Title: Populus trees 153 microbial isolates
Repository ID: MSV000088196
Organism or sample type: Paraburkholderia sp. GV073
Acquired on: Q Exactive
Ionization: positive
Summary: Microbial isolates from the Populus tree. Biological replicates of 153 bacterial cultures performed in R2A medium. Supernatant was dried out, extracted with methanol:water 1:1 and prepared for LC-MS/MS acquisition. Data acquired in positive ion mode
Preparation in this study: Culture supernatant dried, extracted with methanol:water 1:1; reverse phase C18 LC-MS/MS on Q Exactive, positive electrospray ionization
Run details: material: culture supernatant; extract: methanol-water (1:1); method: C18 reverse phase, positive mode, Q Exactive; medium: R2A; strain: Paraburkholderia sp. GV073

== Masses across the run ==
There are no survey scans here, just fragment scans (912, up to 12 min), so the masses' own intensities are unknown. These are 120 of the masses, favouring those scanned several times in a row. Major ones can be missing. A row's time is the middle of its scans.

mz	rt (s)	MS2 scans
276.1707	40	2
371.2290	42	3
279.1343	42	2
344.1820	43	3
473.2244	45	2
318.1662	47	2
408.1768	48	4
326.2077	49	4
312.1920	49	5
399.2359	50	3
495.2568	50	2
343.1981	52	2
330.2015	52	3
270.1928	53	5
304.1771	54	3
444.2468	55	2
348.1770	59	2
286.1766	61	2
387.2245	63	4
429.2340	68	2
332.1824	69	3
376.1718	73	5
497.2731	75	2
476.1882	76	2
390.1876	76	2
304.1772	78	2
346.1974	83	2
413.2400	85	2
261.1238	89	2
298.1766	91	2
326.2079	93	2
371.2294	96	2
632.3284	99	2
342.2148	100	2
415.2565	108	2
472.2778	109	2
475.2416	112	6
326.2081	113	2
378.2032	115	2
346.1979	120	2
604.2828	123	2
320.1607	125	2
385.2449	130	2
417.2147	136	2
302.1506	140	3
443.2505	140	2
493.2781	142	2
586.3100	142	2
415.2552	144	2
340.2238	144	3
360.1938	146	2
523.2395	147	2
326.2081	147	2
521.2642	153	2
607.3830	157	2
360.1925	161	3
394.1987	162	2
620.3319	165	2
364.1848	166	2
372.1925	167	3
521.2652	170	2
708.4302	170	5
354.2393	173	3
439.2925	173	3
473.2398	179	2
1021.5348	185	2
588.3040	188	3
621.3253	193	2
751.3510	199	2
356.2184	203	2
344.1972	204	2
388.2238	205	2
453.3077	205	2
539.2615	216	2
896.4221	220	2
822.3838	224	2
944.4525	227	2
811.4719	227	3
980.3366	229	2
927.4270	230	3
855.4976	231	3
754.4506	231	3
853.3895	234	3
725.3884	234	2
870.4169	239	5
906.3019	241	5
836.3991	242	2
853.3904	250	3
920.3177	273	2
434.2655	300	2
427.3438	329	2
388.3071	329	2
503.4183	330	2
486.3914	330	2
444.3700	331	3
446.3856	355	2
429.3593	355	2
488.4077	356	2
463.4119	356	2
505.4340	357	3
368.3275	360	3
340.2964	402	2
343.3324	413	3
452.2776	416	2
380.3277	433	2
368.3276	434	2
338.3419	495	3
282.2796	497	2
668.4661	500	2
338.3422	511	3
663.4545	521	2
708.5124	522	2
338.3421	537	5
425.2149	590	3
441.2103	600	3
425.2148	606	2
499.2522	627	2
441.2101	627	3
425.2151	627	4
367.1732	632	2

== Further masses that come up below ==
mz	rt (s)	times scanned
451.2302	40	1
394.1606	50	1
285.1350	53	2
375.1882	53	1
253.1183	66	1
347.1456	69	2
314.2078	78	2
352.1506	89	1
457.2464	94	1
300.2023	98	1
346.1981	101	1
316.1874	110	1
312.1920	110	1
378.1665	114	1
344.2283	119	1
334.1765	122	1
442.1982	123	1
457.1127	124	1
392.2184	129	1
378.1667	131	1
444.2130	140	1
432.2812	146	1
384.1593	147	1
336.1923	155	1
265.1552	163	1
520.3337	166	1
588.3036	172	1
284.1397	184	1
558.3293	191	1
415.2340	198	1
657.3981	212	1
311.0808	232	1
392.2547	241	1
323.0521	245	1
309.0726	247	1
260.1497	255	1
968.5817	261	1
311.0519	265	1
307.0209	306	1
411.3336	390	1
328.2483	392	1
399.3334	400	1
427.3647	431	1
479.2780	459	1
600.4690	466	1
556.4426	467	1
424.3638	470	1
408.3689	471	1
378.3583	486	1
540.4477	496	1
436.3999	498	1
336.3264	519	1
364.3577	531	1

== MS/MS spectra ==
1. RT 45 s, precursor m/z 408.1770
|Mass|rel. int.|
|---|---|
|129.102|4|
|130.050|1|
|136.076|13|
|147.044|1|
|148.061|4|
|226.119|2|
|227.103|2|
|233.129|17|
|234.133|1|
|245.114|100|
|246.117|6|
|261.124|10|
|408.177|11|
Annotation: Likely Tyr-Pro-Glu, NC(Cc1ccc(O)cc1)C(=O)N1CCCC1C(=O)NC(CCC(=O)O)C(=O)O or a close isomer (C19H25N3O7, [M+H]+). Confidence 0.77. Likely class: Polypeptides.
Annotated peaks:
  408.177: precursor
  261.124: C14H17N2O3+
  245.114: C10H17N2O5+
  233.129: C13H17N2O2+
  136.076: C8H10NO+

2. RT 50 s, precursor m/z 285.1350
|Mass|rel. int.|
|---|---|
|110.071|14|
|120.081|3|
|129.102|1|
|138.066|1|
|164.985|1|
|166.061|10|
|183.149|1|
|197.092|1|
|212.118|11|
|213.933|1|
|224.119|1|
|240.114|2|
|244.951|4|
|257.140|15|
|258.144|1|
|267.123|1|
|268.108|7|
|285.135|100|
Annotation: Tentatively CYCLO(-HIS-PHE), O=C1NC(Cc2cnc[nH]2)C(=O)NC1Cc1ccccc1 or a related isomer (C15H16N4O2, [M+H]+). Confidence 0.65. Likely class: Carboxylic acids and derivatives.
Annotated peaks:
  285.135: precursor
  268.108: C15H14N3O2+
  257.140: C14H17N4O+
  240.114: C14H14N3O+
  224.119: C14H14N3+
  212.118: C13H14N3+
  166.061: C7H8N3O2+
  138.066: C6H8N3O+
  120.081: C8H10N+
  110.071: C5H8N3+

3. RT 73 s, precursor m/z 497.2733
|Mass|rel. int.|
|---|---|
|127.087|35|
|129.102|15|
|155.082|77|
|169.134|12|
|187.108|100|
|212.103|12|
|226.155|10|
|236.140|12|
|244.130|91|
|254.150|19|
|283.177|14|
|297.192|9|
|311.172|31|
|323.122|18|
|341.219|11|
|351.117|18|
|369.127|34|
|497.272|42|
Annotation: Likely CC(NC(=O)C1CCCN1C(=O)CNC(=O)C(NC(=O)C1CCCN1C(=O)CN)C(C)C)C(=O)O or a close isomer (C22H36N6O7, [M+H]+). Confidence 0.73. Likely class: Polypeptides.
Annotated peaks:
  497.272: precursor
  369.127: C14H19N5O7+•
  351.117: C14H17N5O6+•
  341.219: C16H29N4O4+
  323.122: C13H17N5O5+•
  311.172: C14H23N4O4+
  297.192: C14H25N4O3+
  283.177: C13H23N4O3+
  254.150: C12H20N3O3+
  244.130: C10H18N3O4+
  236.140: C12H18N3O2+
  226.155: C11H20N3O2+
  212.103: C9H14N3O3+
  187.108: C8H15N2O3+
  169.134: C9H17N2O+
  155.082: C7H11N2O2+
  127.087: C6H11N2O+

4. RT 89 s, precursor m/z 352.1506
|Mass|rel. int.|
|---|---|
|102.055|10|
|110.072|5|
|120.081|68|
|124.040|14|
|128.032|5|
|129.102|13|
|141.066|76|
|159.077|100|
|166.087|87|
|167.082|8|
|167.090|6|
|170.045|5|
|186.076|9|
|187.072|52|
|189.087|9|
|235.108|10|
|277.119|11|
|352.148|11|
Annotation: Tentatively Gly-Glu-Phe, NCC(=O)NC(CCC(=O)O)C(=O)NC(Cc1ccccc1)C(=O)O or a related isomer (C16H21N3O6, [M+H]+). Confidence 0.65. Likely class: Carboxylic acids and derivatives.
Annotated peaks:
  352.148: precursor
  277.119: C14H17N2O4+
  235.108: C12H15N2O3+
  189.087: C7H13N2O4+
  187.072: C7H11N2O4+
  186.076: C8H12NO4+
  170.045: C7H8NO4+
  167.082: C8H11N2O2+
  166.087: C9H12NO2+
  159.077: C6H11N2O3+
  141.066: C6H9N2O2+
  124.040: C6H6NO2+
  120.081: C8H10N+
  110.072: C5H8N3+
  102.055: C4H8NO2+

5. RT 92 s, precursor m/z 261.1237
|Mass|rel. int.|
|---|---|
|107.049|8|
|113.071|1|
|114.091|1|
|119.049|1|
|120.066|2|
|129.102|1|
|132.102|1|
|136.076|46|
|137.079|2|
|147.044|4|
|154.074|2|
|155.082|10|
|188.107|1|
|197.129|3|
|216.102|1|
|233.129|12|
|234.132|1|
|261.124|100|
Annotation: C14H16N2O3, [M+H]+: cyclo(tyrosyl-prolyl) or an isomer (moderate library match). O=C1C(Cc2ccc(O)cc2)N=C(O)C2CCCN12. Compound class: Organic acids and derivatives > Carboxylic acids and derivatives.
Annotated peaks:
  261.124: precursor
  233.129: C13H17N2O2+
  188.107: C12H14NO+
  155.082: C7H11N2O2+
  147.044: C9H7O2+
  136.076: C8H10NO+
  119.049: C8H7O+
  113.071: C5H9N2O+
  107.049: C7H7O+

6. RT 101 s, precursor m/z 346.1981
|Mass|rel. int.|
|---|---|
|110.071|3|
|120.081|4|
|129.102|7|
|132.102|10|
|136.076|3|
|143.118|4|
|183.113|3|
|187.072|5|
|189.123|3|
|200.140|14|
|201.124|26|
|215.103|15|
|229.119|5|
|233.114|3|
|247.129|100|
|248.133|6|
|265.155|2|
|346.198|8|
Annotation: Tentatively Ile-Asp-Val, CCC(C)C(N)C(=O)NC(CC(=O)O)C(=O)NC(C(=O)O)C(C)C or a related isomer (C15H27N3O6, [M+H]+). Confidence 0.51. Likely class: Polypeptides.
Annotated peaks:
  346.198: precursor
  247.129: C10H19N2O5+
  229.119: C10H17N2O4+
  215.103: C9H15N2O4+
  201.124: C9H17N2O3+
  200.140: C9H18N3O2+
  187.072: C7H11N2O4+
  132.102: C6H14NO2+
  120.081: C8H10N+

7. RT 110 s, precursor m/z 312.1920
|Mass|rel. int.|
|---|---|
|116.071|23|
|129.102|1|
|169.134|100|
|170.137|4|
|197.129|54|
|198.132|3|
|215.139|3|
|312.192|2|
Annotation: Tentatively Pro-Val-Pro, CC(C)C(NC(=O)C1CCCN1)C(=O)N1CCCC1C(=O)O or a related isomer (C15H25N3O4, [M+H]+). Confidence 0.52. Likely class: Carboxylic acids and derivatives.
Annotated peaks:
  312.192: precursor
  197.129: C10H17N2O2+
  169.134: C9H17N2O+
  116.071: C5H10NO2+
Ranked candidates for C15H25N3O4 [M+H]+:
  Pro-Val-Pro, CC(C)C(NC(=O)C1CCCN1)C(=O)N1CCCC1C(=O)O: 30%
  Val-pro-pro, CC(C)C(N)C(=O)N1CCCC1C(=O)N1CCCC1C(=O)O: 11%
  other: 59%

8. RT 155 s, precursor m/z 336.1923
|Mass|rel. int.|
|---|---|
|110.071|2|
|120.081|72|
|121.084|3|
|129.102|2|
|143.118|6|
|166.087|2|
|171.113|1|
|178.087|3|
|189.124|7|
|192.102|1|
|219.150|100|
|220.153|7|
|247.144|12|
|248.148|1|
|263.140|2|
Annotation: Tentatively Phe-Val-Ala, CC(NC(=O)C(NC(=O)C(N)Cc1ccccc1)C(C)C)C(=O)O or a related isomer (C17H25N3O4, [M+H]+). Confidence 0.51.
Annotated peaks:
  247.144: C14H19N2O2+
  219.150: C13H19N2O+
  189.124: C8H17N2O3+
  143.118: C7H15N2O+
  120.081: C8H10N+
Ranked candidates for C17H25N3O4 [M+H]+:
  Phe-Val-Ala, CC(NC(=O)C(NC(=O)C(N)Cc1ccccc1)C(C)C)C(=O)O: 21%
  other: 79%

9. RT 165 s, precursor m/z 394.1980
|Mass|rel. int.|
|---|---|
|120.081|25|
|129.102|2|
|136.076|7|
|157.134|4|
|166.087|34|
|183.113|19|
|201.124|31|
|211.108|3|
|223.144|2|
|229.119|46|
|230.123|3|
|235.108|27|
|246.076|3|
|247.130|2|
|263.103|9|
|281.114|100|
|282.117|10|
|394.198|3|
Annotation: Tentatively Leu-Asp-Phe, CC(C)CC(N)C(=O)NC(CC(=O)O)C(=O)NC(Cc1ccccc1)C(=O)O or a related isomer (C19H27N3O6, [M+H]+). Confidence 0.51.
Annotated peaks:
  394.198: precursor
  281.114: C13H17N2O5+
  263.103: C13H15N2O4+
  235.108: C12H15N2O3+
  229.119: C10H17N2O4+
  201.124: C9H17N2O3+
  183.113: C9H15N2O2+
  166.087: C9H12NO2+
  136.076: C8H10NO+
  120.081: C8H10N+

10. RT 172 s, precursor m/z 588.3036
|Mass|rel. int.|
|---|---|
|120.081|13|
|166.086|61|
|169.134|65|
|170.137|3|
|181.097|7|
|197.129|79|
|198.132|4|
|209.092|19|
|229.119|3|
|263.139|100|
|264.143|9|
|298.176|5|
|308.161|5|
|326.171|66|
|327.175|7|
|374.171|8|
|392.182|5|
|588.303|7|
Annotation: Likely CC(C)C(NC(=O)C1CCCN1)C(=O)NC(CCC(=O)O)C(=O)N1CCCC1C(=O)NC(Cc1ccccc1)C(=O)O or a close isomer (C29H41N5O8, [M+H]+). Confidence 0.80. Likely class: Polypeptides.
Annotated peaks:
  588.303: precursor
  392.182: C19H26N3O6+
  374.171: C19H24N3O5+
  326.171: C15H24N3O5+
  308.161: C15H22N3O4+
  298.176: C14H24N3O4+
  263.139: C14H19N2O3+
  209.092: C10H13N2O3+
  197.129: C10H17N2O2+
  181.097: C9H13N2O2+
  169.134: C9H17N2O+
  166.086: C9H12NO2+
  120.081: C8H10N+

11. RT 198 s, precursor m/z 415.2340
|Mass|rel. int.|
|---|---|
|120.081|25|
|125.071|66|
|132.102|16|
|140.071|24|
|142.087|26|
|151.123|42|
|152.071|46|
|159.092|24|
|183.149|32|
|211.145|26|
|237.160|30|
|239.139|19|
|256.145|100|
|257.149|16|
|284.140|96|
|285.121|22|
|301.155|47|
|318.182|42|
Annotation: Tentatively CCC(C)C(NC(=O)C(Cc1c[nH]c2ccccc12)NC(=O)C1CCCN1)C(=O)O or a related isomer (C22H30N4O4, [M+H]+). Confidence 0.51. Likely class: Carboxylic acids and derivatives.
Annotated peaks:
  318.182: C17H24N3O3+
  301.155: C17H21N2O3+
  284.140: C16H18N3O2+
  256.145: C15H18N3O+
  239.139: C12H19N2O3+
  237.160: C13H21N2O2+
  211.145: C11H19N2O2+
  183.149: C10H19N2O+
  159.092: C10H11N2+
  152.071: C8H10NO2+
  151.123: C9H15N2+
  142.087: C7H12NO2+
  140.071: C7H10NO2+
  132.102: C6H14NO2+
  125.071: C6H9N2O+
  120.081: C8H10N+

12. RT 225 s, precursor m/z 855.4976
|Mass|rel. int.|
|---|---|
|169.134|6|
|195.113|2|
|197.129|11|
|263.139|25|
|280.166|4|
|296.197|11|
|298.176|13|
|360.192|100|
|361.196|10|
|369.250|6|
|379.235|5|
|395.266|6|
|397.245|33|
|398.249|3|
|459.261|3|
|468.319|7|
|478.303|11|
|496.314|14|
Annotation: Tentatively CC(C)C(NC(=O)C(NC(=O)C1CCCN1C(=O)C(N)C(C)O)C(C)C)C(=O)NC(C(=O)N1CCCC1C(=O)N1CCCC1C(=O)NC(Cc1ccccc1)C(=O)O)C(C)C or a related isomer (C43H66N8O10, [M+H]+). Confidence 0.63. Likely class: Polypeptides.
Annotated peaks:
  298.176: C14H24N3O4+
  296.197: C15H26N3O3+
  280.166: C14H22N3O3+
  263.139: C14H19N2O3+
  197.129: C10H17N2O2+
  169.134: C9H17N2O+

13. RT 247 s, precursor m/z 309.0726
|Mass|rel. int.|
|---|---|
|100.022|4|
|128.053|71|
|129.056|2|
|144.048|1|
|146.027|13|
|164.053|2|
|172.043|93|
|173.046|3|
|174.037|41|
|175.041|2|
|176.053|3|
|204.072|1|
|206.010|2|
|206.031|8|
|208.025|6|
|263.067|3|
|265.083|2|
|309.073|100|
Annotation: [M+H]+ of C14H16N2O2S2; best candidate, uncertain: CN1C(C(=O)O)CSC1C1CSC(c2ccccc2)=N1. Confidence 0.60. Likely class: Carboxylic acids and derivatives.
Annotated peaks:
  309.073: precursor
  208.025: C10H10NS2+
  206.031: C7H12NO2S2+
  174.037: C10H8NS+
  172.043: C7H10NO2S+
  146.027: C5H8NO2S+
  128.053: C6H10NS+
  100.022: C4H6NS+
Ranked candidates for C14H16N2O2S2 [M+H]+:
  CN1C(C(=O)O)CSC1C1CSC(c2ccccc2)=N1: 60%
  other: 40%

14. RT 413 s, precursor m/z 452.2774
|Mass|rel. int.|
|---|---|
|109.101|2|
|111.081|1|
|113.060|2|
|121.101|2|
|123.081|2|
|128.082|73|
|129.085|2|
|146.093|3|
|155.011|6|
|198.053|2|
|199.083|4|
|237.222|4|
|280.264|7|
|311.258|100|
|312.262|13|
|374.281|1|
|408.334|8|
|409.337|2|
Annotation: lysophosphatidylethanolamine; LPE 16:1; C21H42NO7P; [M+H]+. Double-bond position and branching are not determined.
Annotated peaks:
  311.258: C19H35O3+
  280.264: C18H34NO+
  237.222: C16H29O+
  155.011: C3H8O5P+

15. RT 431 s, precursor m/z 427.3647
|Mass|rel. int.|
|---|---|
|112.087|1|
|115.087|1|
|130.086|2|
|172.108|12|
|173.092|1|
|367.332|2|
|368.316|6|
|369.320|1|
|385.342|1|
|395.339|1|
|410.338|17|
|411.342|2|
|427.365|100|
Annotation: Likely CCCCCCCCCCCCCCCC(=O)NC(CCCN=C(N)N)C(=O)OC or a close isomer (C23H46N4O3, [M+H]+). Confidence 0.74. Likely class: Carboxylic acids and derivatives.
Annotated peaks:
  427.365: precursor
  410.338: C23H44N3O3+
  395.339: C22H43N4O2+
  368.316: C22H42NO3+
  367.332: C22H43N2O2+
  173.092: C7H13N2O3+
  172.108: C7H14N3O2+
  130.086: C6H12NO2+
  115.087: C5H11N2O+
  112.087: C5H10N3+

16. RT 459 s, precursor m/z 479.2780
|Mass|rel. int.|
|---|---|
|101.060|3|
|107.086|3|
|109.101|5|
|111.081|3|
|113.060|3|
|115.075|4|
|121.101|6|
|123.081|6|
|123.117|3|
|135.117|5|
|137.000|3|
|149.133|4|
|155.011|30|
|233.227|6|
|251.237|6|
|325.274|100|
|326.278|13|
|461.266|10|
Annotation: Tentatively the lipid LPG 17:1 (C23H45O9P, [M+H-H2O]+). Confidence 0.55.
Annotated peaks:
  461.266: C23H42O7P+
  325.274: C20H37O3+
  251.237: C17H31O+
  233.227: C17H29+
  155.011: C3H8O5P+
  135.117: C10H15+
  123.081: C8H11O+
  121.101: C9H13+
  109.101: C8H13+

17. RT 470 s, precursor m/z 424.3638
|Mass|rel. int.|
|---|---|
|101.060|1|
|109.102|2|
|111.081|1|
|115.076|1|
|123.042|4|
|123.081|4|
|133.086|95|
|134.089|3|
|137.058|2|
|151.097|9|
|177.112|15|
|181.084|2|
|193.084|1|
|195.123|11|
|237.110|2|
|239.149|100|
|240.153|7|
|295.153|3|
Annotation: Likely Laureth-5, CCCCCCCCCCCCOCCOCCOCCOCCOCCO or a close isomer (C22H46O6, [M+NH4]+). Confidence 0.79. Likely class: Organooxygen compounds.
Annotated peaks:
  239.149: C10H23O6+
  195.123: C8H19O5+
  151.097: C6H15O4+
  123.081: C8H11O+
Ranked candidates for C22H46O6 [M+NH4]+:
  Laureth-5, CCCCCCCCCCCCOCCOCCOCCOCCOCCO: 44%
  CCCCCCCCCCC(C)OCCOCCOCCOCCOCCO: 17%
  CCCCCCCCCC(CC)OCCOCCOCCOCCOCCO: 4%
  CCCCCCCC(CCCC)OCCOCCOCCOCCOCCO: 3%
  other: 32%

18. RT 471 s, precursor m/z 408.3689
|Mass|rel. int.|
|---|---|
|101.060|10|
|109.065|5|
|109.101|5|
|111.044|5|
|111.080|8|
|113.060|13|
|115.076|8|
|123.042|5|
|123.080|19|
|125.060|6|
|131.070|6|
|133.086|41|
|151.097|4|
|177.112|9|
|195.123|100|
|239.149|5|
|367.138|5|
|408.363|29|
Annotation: Tentatively 2-[2-[2-(2-tetradecoxyethoxy)ethoxy]ethoxy]ethanol, CCCCCCCCCCCCCCOCCOCCOCCOCCO or a related isomer (C22H46O5, [M+NH4]+). Confidence 0.67.
Annotated peaks:
  195.123: C8H19O5+
  151.097: C6H15O4+
  131.070: C6H11O3+
  125.060: C7H9O2+
  123.080: C8H11O+
  115.076: C6H11O2+
  113.060: C6H9O2+
  111.080: C7H11O+
  111.044: C6H7O2+
  109.101: C8H13+
  109.065: C7H9O+
  101.060: C5H9O2+

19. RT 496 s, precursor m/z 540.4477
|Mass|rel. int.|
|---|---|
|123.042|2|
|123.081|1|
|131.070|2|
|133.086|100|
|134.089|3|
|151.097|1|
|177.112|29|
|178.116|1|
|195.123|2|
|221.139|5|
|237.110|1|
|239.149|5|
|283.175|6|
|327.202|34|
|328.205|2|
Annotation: Tentatively CCCCCCCCCCCCCCOCCOCCOCCOCCOCCOCCOCCO or a related isomer (C28H58O8, [M+NH4]+). Confidence 0.51. Likely class: Organooxygen compounds.
Annotated peaks:
  327.202: C14H31O8+
  283.175: C12H27O7+
  239.149: C10H23O6+

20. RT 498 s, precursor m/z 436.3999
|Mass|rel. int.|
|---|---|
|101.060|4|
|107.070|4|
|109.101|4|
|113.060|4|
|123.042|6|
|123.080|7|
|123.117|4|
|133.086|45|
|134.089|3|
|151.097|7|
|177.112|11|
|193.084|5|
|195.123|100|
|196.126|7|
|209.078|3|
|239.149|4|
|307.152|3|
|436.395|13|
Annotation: Tentatively 2-[2-[2-(2-hexadecoxyethoxy)ethoxy]ethoxy]ethanol, CCCCCCCCCCCCCCCCOCCOCCOCCOCCO or a related isomer (C24H50O5, [M+NH4]+). Confidence 0.68. Likely class: Organooxygen compounds.
Annotated peaks:
  195.123: C8H19O5+
  151.097: C6H15O4+
  123.080: C8H11O+
  113.060: C6H9O2+

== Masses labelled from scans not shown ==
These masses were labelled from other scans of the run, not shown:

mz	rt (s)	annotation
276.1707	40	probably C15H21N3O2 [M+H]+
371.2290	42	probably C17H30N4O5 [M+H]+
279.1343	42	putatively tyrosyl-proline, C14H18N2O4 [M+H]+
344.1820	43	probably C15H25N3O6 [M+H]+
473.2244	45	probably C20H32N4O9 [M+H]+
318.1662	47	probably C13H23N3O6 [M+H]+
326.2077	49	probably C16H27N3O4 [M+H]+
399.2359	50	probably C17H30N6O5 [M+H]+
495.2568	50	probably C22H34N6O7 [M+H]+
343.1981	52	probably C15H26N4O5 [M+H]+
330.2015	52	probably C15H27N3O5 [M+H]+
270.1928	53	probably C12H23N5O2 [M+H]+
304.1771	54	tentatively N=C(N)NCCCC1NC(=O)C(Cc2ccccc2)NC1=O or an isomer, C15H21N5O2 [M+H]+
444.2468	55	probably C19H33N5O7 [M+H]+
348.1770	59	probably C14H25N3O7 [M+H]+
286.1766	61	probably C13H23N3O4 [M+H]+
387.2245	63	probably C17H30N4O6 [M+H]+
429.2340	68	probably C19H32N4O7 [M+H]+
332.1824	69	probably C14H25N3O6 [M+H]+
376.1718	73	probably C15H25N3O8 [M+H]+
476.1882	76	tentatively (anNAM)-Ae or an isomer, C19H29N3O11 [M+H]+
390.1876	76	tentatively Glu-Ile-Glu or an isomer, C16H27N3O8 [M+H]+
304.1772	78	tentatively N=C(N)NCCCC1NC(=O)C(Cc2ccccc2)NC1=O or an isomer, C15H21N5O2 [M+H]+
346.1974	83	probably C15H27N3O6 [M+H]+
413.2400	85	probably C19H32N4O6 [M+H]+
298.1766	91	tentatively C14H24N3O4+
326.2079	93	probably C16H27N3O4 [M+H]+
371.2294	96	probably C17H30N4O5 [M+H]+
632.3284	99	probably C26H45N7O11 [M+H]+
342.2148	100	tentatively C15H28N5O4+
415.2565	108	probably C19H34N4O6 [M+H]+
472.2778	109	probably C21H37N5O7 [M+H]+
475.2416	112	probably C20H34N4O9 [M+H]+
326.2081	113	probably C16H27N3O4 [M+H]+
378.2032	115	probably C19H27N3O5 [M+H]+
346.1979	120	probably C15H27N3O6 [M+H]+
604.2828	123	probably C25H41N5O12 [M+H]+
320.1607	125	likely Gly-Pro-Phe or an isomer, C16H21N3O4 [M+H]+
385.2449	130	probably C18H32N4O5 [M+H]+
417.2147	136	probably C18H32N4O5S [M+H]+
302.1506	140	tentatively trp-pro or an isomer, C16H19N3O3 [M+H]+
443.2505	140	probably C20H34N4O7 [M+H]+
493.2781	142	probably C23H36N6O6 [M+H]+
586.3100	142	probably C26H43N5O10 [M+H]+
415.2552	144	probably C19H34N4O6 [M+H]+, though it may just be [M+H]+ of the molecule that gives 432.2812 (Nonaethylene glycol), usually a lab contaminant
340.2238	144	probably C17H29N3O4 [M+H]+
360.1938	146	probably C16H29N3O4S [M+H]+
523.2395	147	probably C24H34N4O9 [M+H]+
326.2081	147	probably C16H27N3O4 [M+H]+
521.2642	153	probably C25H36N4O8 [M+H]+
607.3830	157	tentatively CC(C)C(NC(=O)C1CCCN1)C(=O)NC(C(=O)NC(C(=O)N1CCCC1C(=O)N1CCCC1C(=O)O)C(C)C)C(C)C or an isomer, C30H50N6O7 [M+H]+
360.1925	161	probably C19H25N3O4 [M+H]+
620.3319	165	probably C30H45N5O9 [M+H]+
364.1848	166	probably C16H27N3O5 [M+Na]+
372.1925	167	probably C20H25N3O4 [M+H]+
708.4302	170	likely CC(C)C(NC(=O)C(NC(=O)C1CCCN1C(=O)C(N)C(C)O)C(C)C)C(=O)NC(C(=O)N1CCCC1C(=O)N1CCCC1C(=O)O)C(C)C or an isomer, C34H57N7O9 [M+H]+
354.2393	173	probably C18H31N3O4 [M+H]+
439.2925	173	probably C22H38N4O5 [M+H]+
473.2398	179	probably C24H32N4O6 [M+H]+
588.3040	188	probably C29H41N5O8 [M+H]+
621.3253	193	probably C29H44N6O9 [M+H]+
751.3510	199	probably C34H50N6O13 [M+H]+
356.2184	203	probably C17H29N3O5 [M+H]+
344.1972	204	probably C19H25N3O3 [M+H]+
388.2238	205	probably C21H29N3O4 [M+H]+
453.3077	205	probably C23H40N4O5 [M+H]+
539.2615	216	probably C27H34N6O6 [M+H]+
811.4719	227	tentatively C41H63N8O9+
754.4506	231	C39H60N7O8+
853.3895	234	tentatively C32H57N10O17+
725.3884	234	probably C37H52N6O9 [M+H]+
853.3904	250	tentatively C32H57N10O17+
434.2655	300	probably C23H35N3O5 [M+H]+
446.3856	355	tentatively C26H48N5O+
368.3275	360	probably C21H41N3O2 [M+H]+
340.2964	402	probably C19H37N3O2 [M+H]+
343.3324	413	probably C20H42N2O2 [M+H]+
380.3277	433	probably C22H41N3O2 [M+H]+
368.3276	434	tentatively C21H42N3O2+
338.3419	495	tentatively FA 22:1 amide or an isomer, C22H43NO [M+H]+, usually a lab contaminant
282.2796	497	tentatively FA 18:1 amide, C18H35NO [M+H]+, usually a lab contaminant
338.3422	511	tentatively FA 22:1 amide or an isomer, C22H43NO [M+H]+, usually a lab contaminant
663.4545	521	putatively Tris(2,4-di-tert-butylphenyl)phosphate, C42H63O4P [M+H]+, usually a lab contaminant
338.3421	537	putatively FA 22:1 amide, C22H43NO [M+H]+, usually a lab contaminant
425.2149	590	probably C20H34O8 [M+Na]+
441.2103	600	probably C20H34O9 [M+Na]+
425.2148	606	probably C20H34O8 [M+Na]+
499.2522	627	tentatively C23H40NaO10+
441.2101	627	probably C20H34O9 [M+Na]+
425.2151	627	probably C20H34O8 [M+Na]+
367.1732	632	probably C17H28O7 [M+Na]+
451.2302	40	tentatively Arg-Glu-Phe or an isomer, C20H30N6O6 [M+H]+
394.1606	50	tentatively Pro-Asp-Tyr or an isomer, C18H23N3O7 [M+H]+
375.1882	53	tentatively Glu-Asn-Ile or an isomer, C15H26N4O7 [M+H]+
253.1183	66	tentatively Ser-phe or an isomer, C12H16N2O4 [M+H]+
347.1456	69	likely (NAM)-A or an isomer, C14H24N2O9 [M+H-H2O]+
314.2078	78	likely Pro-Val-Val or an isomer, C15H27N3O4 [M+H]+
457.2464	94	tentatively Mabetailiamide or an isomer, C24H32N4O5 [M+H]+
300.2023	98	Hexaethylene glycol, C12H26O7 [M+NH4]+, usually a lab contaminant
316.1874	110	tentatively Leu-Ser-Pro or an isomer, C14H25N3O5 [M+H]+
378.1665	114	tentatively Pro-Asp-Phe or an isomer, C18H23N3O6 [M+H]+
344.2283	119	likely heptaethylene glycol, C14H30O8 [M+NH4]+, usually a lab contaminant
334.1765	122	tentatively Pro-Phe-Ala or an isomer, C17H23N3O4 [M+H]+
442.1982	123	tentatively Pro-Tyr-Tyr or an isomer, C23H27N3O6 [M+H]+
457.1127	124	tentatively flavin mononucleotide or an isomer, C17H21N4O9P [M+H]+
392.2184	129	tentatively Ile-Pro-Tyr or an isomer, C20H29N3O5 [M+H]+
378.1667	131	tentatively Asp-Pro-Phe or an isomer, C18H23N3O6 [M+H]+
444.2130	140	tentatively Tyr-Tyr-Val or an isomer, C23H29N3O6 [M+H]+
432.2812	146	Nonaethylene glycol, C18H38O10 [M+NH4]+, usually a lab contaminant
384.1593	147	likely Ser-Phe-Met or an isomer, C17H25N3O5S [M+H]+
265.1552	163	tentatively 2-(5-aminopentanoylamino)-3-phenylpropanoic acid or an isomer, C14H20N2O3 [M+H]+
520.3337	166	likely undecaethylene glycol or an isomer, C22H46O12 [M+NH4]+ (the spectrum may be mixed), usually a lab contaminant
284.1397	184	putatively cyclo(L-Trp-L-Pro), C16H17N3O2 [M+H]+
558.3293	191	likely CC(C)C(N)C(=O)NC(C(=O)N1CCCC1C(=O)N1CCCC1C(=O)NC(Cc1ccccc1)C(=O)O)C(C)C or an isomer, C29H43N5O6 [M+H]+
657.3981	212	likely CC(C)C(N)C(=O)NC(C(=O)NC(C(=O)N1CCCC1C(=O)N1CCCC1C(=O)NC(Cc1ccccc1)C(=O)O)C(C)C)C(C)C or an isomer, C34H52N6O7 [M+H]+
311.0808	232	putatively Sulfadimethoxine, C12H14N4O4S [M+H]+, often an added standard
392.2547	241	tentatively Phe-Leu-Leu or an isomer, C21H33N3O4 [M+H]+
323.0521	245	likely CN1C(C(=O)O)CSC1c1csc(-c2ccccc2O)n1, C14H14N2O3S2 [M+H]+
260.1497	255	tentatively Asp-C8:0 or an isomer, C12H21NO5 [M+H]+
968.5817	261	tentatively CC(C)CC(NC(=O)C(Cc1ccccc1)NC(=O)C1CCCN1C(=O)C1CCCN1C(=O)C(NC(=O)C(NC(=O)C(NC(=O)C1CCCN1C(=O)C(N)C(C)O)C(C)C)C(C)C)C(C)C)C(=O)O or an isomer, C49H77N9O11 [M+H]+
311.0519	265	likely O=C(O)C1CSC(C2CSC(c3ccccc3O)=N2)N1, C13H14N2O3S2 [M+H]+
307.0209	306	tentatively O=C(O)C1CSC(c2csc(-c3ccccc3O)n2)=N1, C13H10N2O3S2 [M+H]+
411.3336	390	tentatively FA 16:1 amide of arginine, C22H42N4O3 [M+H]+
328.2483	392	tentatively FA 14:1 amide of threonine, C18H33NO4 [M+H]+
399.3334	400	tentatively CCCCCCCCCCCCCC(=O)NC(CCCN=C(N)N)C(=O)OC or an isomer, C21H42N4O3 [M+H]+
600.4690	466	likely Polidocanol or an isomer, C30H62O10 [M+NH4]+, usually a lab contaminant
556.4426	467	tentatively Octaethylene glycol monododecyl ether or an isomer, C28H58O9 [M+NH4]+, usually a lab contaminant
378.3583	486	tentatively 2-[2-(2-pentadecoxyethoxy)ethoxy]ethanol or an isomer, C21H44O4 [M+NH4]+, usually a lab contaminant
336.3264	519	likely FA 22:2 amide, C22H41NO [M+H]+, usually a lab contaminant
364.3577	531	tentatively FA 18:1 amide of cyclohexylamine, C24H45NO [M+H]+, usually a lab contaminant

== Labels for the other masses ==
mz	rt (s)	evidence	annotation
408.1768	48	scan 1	likely Tyr-Pro-Glu or an isomer, C19H25N3O7 [M+H]+
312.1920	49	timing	probably [M+H-H2O]+ of the molecule that gives 330.2015 (C15H27N3O5)
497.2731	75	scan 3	likely CC(NC(=O)C1CCCN1C(=O)CNC(=O)C(NC(=O)C1CCCN1C(=O)CN)C(C)C)C(=O)O or an isomer, C22H36N6O7 [M+H]+
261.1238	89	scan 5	tentatively cyclo(tyrosyl-prolyl) or an isomer, C14H16N2O3 [M+H]+
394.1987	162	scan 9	tentatively Leu-Asp-Phe or an isomer, C19H27N3O6 [M+H]+
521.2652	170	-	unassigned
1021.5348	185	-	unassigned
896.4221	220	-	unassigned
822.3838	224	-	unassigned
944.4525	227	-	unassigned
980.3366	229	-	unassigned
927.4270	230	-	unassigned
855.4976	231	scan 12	tentatively CC(C)C(NC(=O)C(NC(=O)C1CCCN1C(=O)C(N)C(C)O)C(C)C)C(=O)NC(C(=O)N1CCCC1C(=O)N1CCCC1C(=O)NC(Cc1ccccc1)C(=O)O)C(C)C or an isomer, C43H66N8O10 [M+H]+
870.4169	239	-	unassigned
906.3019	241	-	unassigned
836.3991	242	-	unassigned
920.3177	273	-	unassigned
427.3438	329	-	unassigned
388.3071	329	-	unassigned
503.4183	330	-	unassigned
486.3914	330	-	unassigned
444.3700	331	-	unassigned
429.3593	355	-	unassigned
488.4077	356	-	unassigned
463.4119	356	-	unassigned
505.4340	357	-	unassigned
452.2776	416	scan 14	LPE 16:1, C21H42NO7P [M+H]+
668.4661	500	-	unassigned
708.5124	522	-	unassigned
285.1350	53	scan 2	tentatively CYCLO(-HIS-PHE) or an isomer, C15H16N4O2 [M+H]+
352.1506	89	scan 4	tentatively Gly-Glu-Phe or an isomer, C16H21N3O6 [M+H]+
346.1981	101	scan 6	tentatively Ile-Asp-Val or an isomer, C15H27N3O6 [M+H]+
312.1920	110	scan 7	tentatively Pro-Val-Pro or an isomer, C15H25N3O4 [M+H]+
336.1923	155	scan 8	tentatively Phe-Val-Ala or an isomer, C17H25N3O4 [M+H]+
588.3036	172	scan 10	likely CC(C)C(NC(=O)C1CCCN1)C(=O)NC(CCC(=O)O)C(=O)N1CCCC1C(=O)NC(Cc1ccccc1)C(=O)O or an isomer, C29H41N5O8 [M+H]+
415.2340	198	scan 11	tentatively CCC(C)C(NC(=O)C(Cc1c[nH]c2ccccc12)NC(=O)C1CCCN1)C(=O)O or an isomer, C22H30N4O4 [M+H]+
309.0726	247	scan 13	tentatively CN1C(C(=O)O)CSC1C1CSC(c2ccccc2)=N1, C14H16N2O2S2 [M+H]+
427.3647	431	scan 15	likely CCCCCCCCCCCCCCCC(=O)NC(CCCN=C(N)N)C(=O)OC or an isomer, C23H46N4O3 [M+H]+
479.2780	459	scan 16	tentatively LPG 17:1, C23H45O9P [M+H-H2O]+
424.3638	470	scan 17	likely Laureth-5 or an isomer, C22H46O6 [M+NH4]+, usually a lab contaminant
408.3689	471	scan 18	tentatively 2-[2-[2-(2-tetradecoxyethoxy)ethoxy]ethoxy]ethanol or an isomer, C22H46O5 [M+NH4]+, usually a lab contaminant
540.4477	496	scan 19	tentatively CCCCCCCCCCCCCCOCCOCCOCCOCCOCCOCCOCCO or an isomer, C28H58O8 [M+NH4]+, usually a lab contaminant
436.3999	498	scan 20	tentatively 2-[2-[2-(2-hexadecoxyethoxy)ethoxy]ethoxy]ethanol or an isomer, C24H50O5 [M+NH4]+, usually a lab contaminant

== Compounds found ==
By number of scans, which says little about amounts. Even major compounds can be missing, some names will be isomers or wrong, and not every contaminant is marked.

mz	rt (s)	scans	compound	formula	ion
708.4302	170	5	likely CC(C)C(NC(=O)C(NC(=O)C1CCCN1C(=O)C(N)C(C)O)C(C)C)C(=O)NC(C(=O)N1CCCC1C(=O)N1CCCC1C(=O)O)C(C)C or an isomer	C34H57N7O9	[M+H]+
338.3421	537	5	putatively FA 22:1 amide, usually a lab contaminant	C22H43NO	[M+H]+
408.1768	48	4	likely Tyr-Pro-Glu or an isomer	C19H25N3O7	[M+H]+
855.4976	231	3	tentatively CC(C)C(NC(=O)C(NC(=O)C1CCCN1C(=O)C(N)C(C)O)C(C)C)C(=O)NC(C(=O)N1CCCC1C(=O)N1CCCC1C(=O)NC(Cc1ccccc1)C(=O)O)C(C)C or an isomer	C43H66N8O10	[M+H]+
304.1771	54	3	tentatively N=C(N)NCCCC1NC(=O)C(Cc2ccccc2)NC1=O or an isomer	C15H21N5O2	[M+H]+
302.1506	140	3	tentatively trp-pro or an isomer	C16H19N3O3	[M+H]+
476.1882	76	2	tentatively (anNAM)-Ae or an isomer	C19H29N3O11	[M+H]+
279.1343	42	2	putatively tyrosyl-proline	C14H18N2O4	[M+H]+
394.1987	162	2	tentatively Leu-Asp-Phe or an isomer	C19H27N3O6	[M+H]+
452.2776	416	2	LPE 16:1	C21H42NO7P	[M+H]+
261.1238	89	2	tentatively cyclo(tyrosyl-prolyl) or an isomer	C14H16N2O3	[M+H]+
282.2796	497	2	tentatively FA 18:1 amide, usually a lab contaminant	C18H35NO	[M+H]+
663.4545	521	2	putatively Tris(2,4-di-tert-butylphenyl)phosphate, usually a lab contaminant	C42H63O4P	[M+H]+
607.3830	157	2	tentatively CC(C)C(NC(=O)C1CCCN1)C(=O)NC(C(=O)NC(C(=O)N1CCCC1C(=O)N1CCCC1C(=O)O)C(C)C)C(C)C or an isomer	C30H50N6O7	[M+H]+
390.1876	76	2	tentatively Glu-Ile-Glu or an isomer	C16H27N3O8	[M+H]+
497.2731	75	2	likely CC(NC(=O)C1CCCN1C(=O)CNC(=O)C(NC(=O)C1CCCN1C(=O)CN)C(C)C)C(=O)O or an isomer	C22H36N6O7	[M+H]+
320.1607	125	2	likely Gly-Pro-Phe or an isomer	C16H21N3O4	[M+H]+
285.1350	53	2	tentatively CYCLO(-HIS-PHE) or an isomer	C15H16N4O2	[M+H]+
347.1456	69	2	likely (NAM)-A or an isomer	C14H24N2O9	[M+H-H2O]+
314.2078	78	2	likely Pro-Val-Val or an isomer	C15H27N3O4	[M+H]+
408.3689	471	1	tentatively 2-[2-[2-(2-tetradecoxyethoxy)ethoxy]ethoxy]ethanol or an isomer, usually a lab contaminant	C22H46O5	[M+NH4]+
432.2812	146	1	Nonaethylene glycol, usually a lab contaminant	C18H38O10	[M+NH4]+
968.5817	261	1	tentatively CC(C)CC(NC(=O)C(Cc1ccccc1)NC(=O)C1CCCN1C(=O)C1CCCN1C(=O)C(NC(=O)C(NC(=O)C(NC(=O)C1CCCN1C(=O)C(N)C(C)O)C(C)C)C(C)C)C(C)C)C(=O)O or an isomer	C49H77N9O11	[M+H]+
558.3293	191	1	likely CC(C)C(N)C(=O)NC(C(=O)N1CCCC1C(=O)N1CCCC1C(=O)NC(Cc1ccccc1)C(=O)O)C(C)C or an isomer	C29H43N5O6	[M+H]+
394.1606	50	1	tentatively Pro-Asp-Tyr or an isomer	C18H23N3O7	[M+H]+
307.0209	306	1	tentatively O=C(O)C1CSC(c2csc(-c3ccccc3O)n2)=N1	C13H10N2O3S2	[M+H]+
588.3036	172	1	likely CC(C)C(NC(=O)C1CCCN1)C(=O)NC(CCC(=O)O)C(=O)N1CCCC1C(=O)NC(Cc1ccccc1)C(=O)O or an isomer	C29H41N5O8	[M+H]+
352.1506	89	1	tentatively Gly-Glu-Phe or an isomer	C16H21N3O6	[M+H]+
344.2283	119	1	likely heptaethylene glycol, usually a lab contaminant	C14H30O8	[M+NH4]+
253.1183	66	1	tentatively Ser-phe or an isomer	C12H16N2O4	[M+H]+
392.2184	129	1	tentatively Ile-Pro-Tyr or an isomer	C20H29N3O5	[M+H]+
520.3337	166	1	likely undecaethylene glycol or an isomer (the spectrum may be mixed), usually a lab contaminant	C22H46O12	[M+NH4]+
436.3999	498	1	tentatively 2-[2-[2-(2-hexadecoxyethoxy)ethoxy]ethoxy]ethanol or an isomer, usually a lab contaminant	C24H50O5	[M+NH4]+
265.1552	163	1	tentatively 2-(5-aminopentanoylamino)-3-phenylpropanoic acid or an isomer	C14H20N2O3	[M+H]+
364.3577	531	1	tentatively FA 18:1 amide of cyclohexylamine, usually a lab contaminant	C24H45NO	[M+H]+
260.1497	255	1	tentatively Asp-C8:0 or an isomer	C12H21NO5	[M+H]+
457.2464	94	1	tentatively Mabetailiamide or an isomer	C24H32N4O5	[M+H]+
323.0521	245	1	likely CN1C(C(=O)O)CSC1c1csc(-c2ccccc2O)n1	C14H14N2O3S2	[M+H]+
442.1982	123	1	tentatively Pro-Tyr-Tyr or an isomer	C23H27N3O6	[M+H]+
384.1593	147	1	likely Ser-Phe-Met or an isomer	C17H25N3O5S	[M+H]+
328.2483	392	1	tentatively FA 14:1 amide of threonine	C18H33NO4	[M+H]+
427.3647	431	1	likely CCCCCCCCCCCCCCCC(=O)NC(CCCN=C(N)N)C(=O)OC or an isomer	C23H46N4O3	[M+H]+
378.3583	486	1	tentatively 2-[2-(2-pentadecoxyethoxy)ethoxy]ethanol or an isomer, usually a lab contaminant	C21H44O4	[M+NH4]+
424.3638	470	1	likely Laureth-5 or an isomer, usually a lab contaminant	C22H46O6	[M+NH4]+
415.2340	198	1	tentatively CCC(C)C(NC(=O)C(Cc1c[nH]c2ccccc12)NC(=O)C1CCCN1)C(=O)O or an isomer	C22H30N4O4	[M+H]+
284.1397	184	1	putatively cyclo(L-Trp-L-Pro)	C16H17N3O2	[M+H]+
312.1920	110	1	tentatively Pro-Val-Pro or an isomer	C15H25N3O4	[M+H]+
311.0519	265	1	likely O=C(O)C1CSC(C2CSC(c3ccccc3O)=N2)N1	C13H14N2O3S2	[M+H]+
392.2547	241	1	tentatively Phe-Leu-Leu or an isomer	C21H33N3O4	[M+H]+
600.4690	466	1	likely Polidocanol or an isomer, usually a lab contaminant	C30H62O10	[M+NH4]+
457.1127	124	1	tentatively flavin mononucleotide or an isomer	C17H21N4O9P	[M+H]+
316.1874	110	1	tentatively Leu-Ser-Pro or an isomer	C14H25N3O5	[M+H]+
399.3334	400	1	tentatively CCCCCCCCCCCCCC(=O)NC(CCCN=C(N)N)C(=O)OC or an isomer	C21H42N4O3	[M+H]+
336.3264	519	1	likely FA 22:2 amide, usually a lab contaminant	C22H41NO	[M+H]+
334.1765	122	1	tentatively Pro-Phe-Ala or an isomer	C17H23N3O4	[M+H]+
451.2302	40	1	tentatively Arg-Glu-Phe or an isomer	C20H30N6O6	[M+H]+
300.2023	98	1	Hexaethylene glycol, usually a lab contaminant	C12H26O7	[M+NH4]+
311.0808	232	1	putatively Sulfadimethoxine, often an added standard	C12H14N4O4S	[M+H]+
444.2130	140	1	tentatively Tyr-Tyr-Val or an isomer	C23H29N3O6	[M+H]+
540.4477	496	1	tentatively CCCCCCCCCCCCCCOCCOCCOCCOCCOCCOCCOCCO or an isomer, usually a lab contaminant	C28H58O8	[M+NH4]+
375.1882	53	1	tentatively Glu-Asn-Ile or an isomer	C15H26N4O7	[M+H]+
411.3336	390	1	tentatively FA 16:1 amide of arginine	C22H42N4O3	[M+H]+
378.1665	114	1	tentatively Pro-Asp-Phe or an isomer	C18H23N3O6	[M+H]+
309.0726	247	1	tentatively CN1C(C(=O)O)CSC1C1CSC(c2ccccc2)=N1	C14H16N2O2S2	[M+H]+
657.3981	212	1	likely CC(C)C(N)C(=O)NC(C(=O)NC(C(=O)N1CCCC1C(=O)N1CCCC1C(=O)NC(Cc1ccccc1)C(=O)O)C(C)C)C(C)C or an isomer	C34H52N6O7	[M+H]+
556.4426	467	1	tentatively Octaethylene glycol monododecyl ether or an isomer, usually a lab contaminant	C28H58O9	[M+NH4]+
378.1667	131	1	tentatively Asp-Pro-Phe or an isomer	C18H23N3O6	[M+H]+
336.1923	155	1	tentatively Phe-Val-Ala or an isomer	C17H25N3O4	[M+H]+
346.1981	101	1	tentatively Ile-Asp-Val or an isomer	C15H27N3O6	[M+H]+
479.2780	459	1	tentatively LPG 17:1	C23H45O9P	[M+H-H2O]+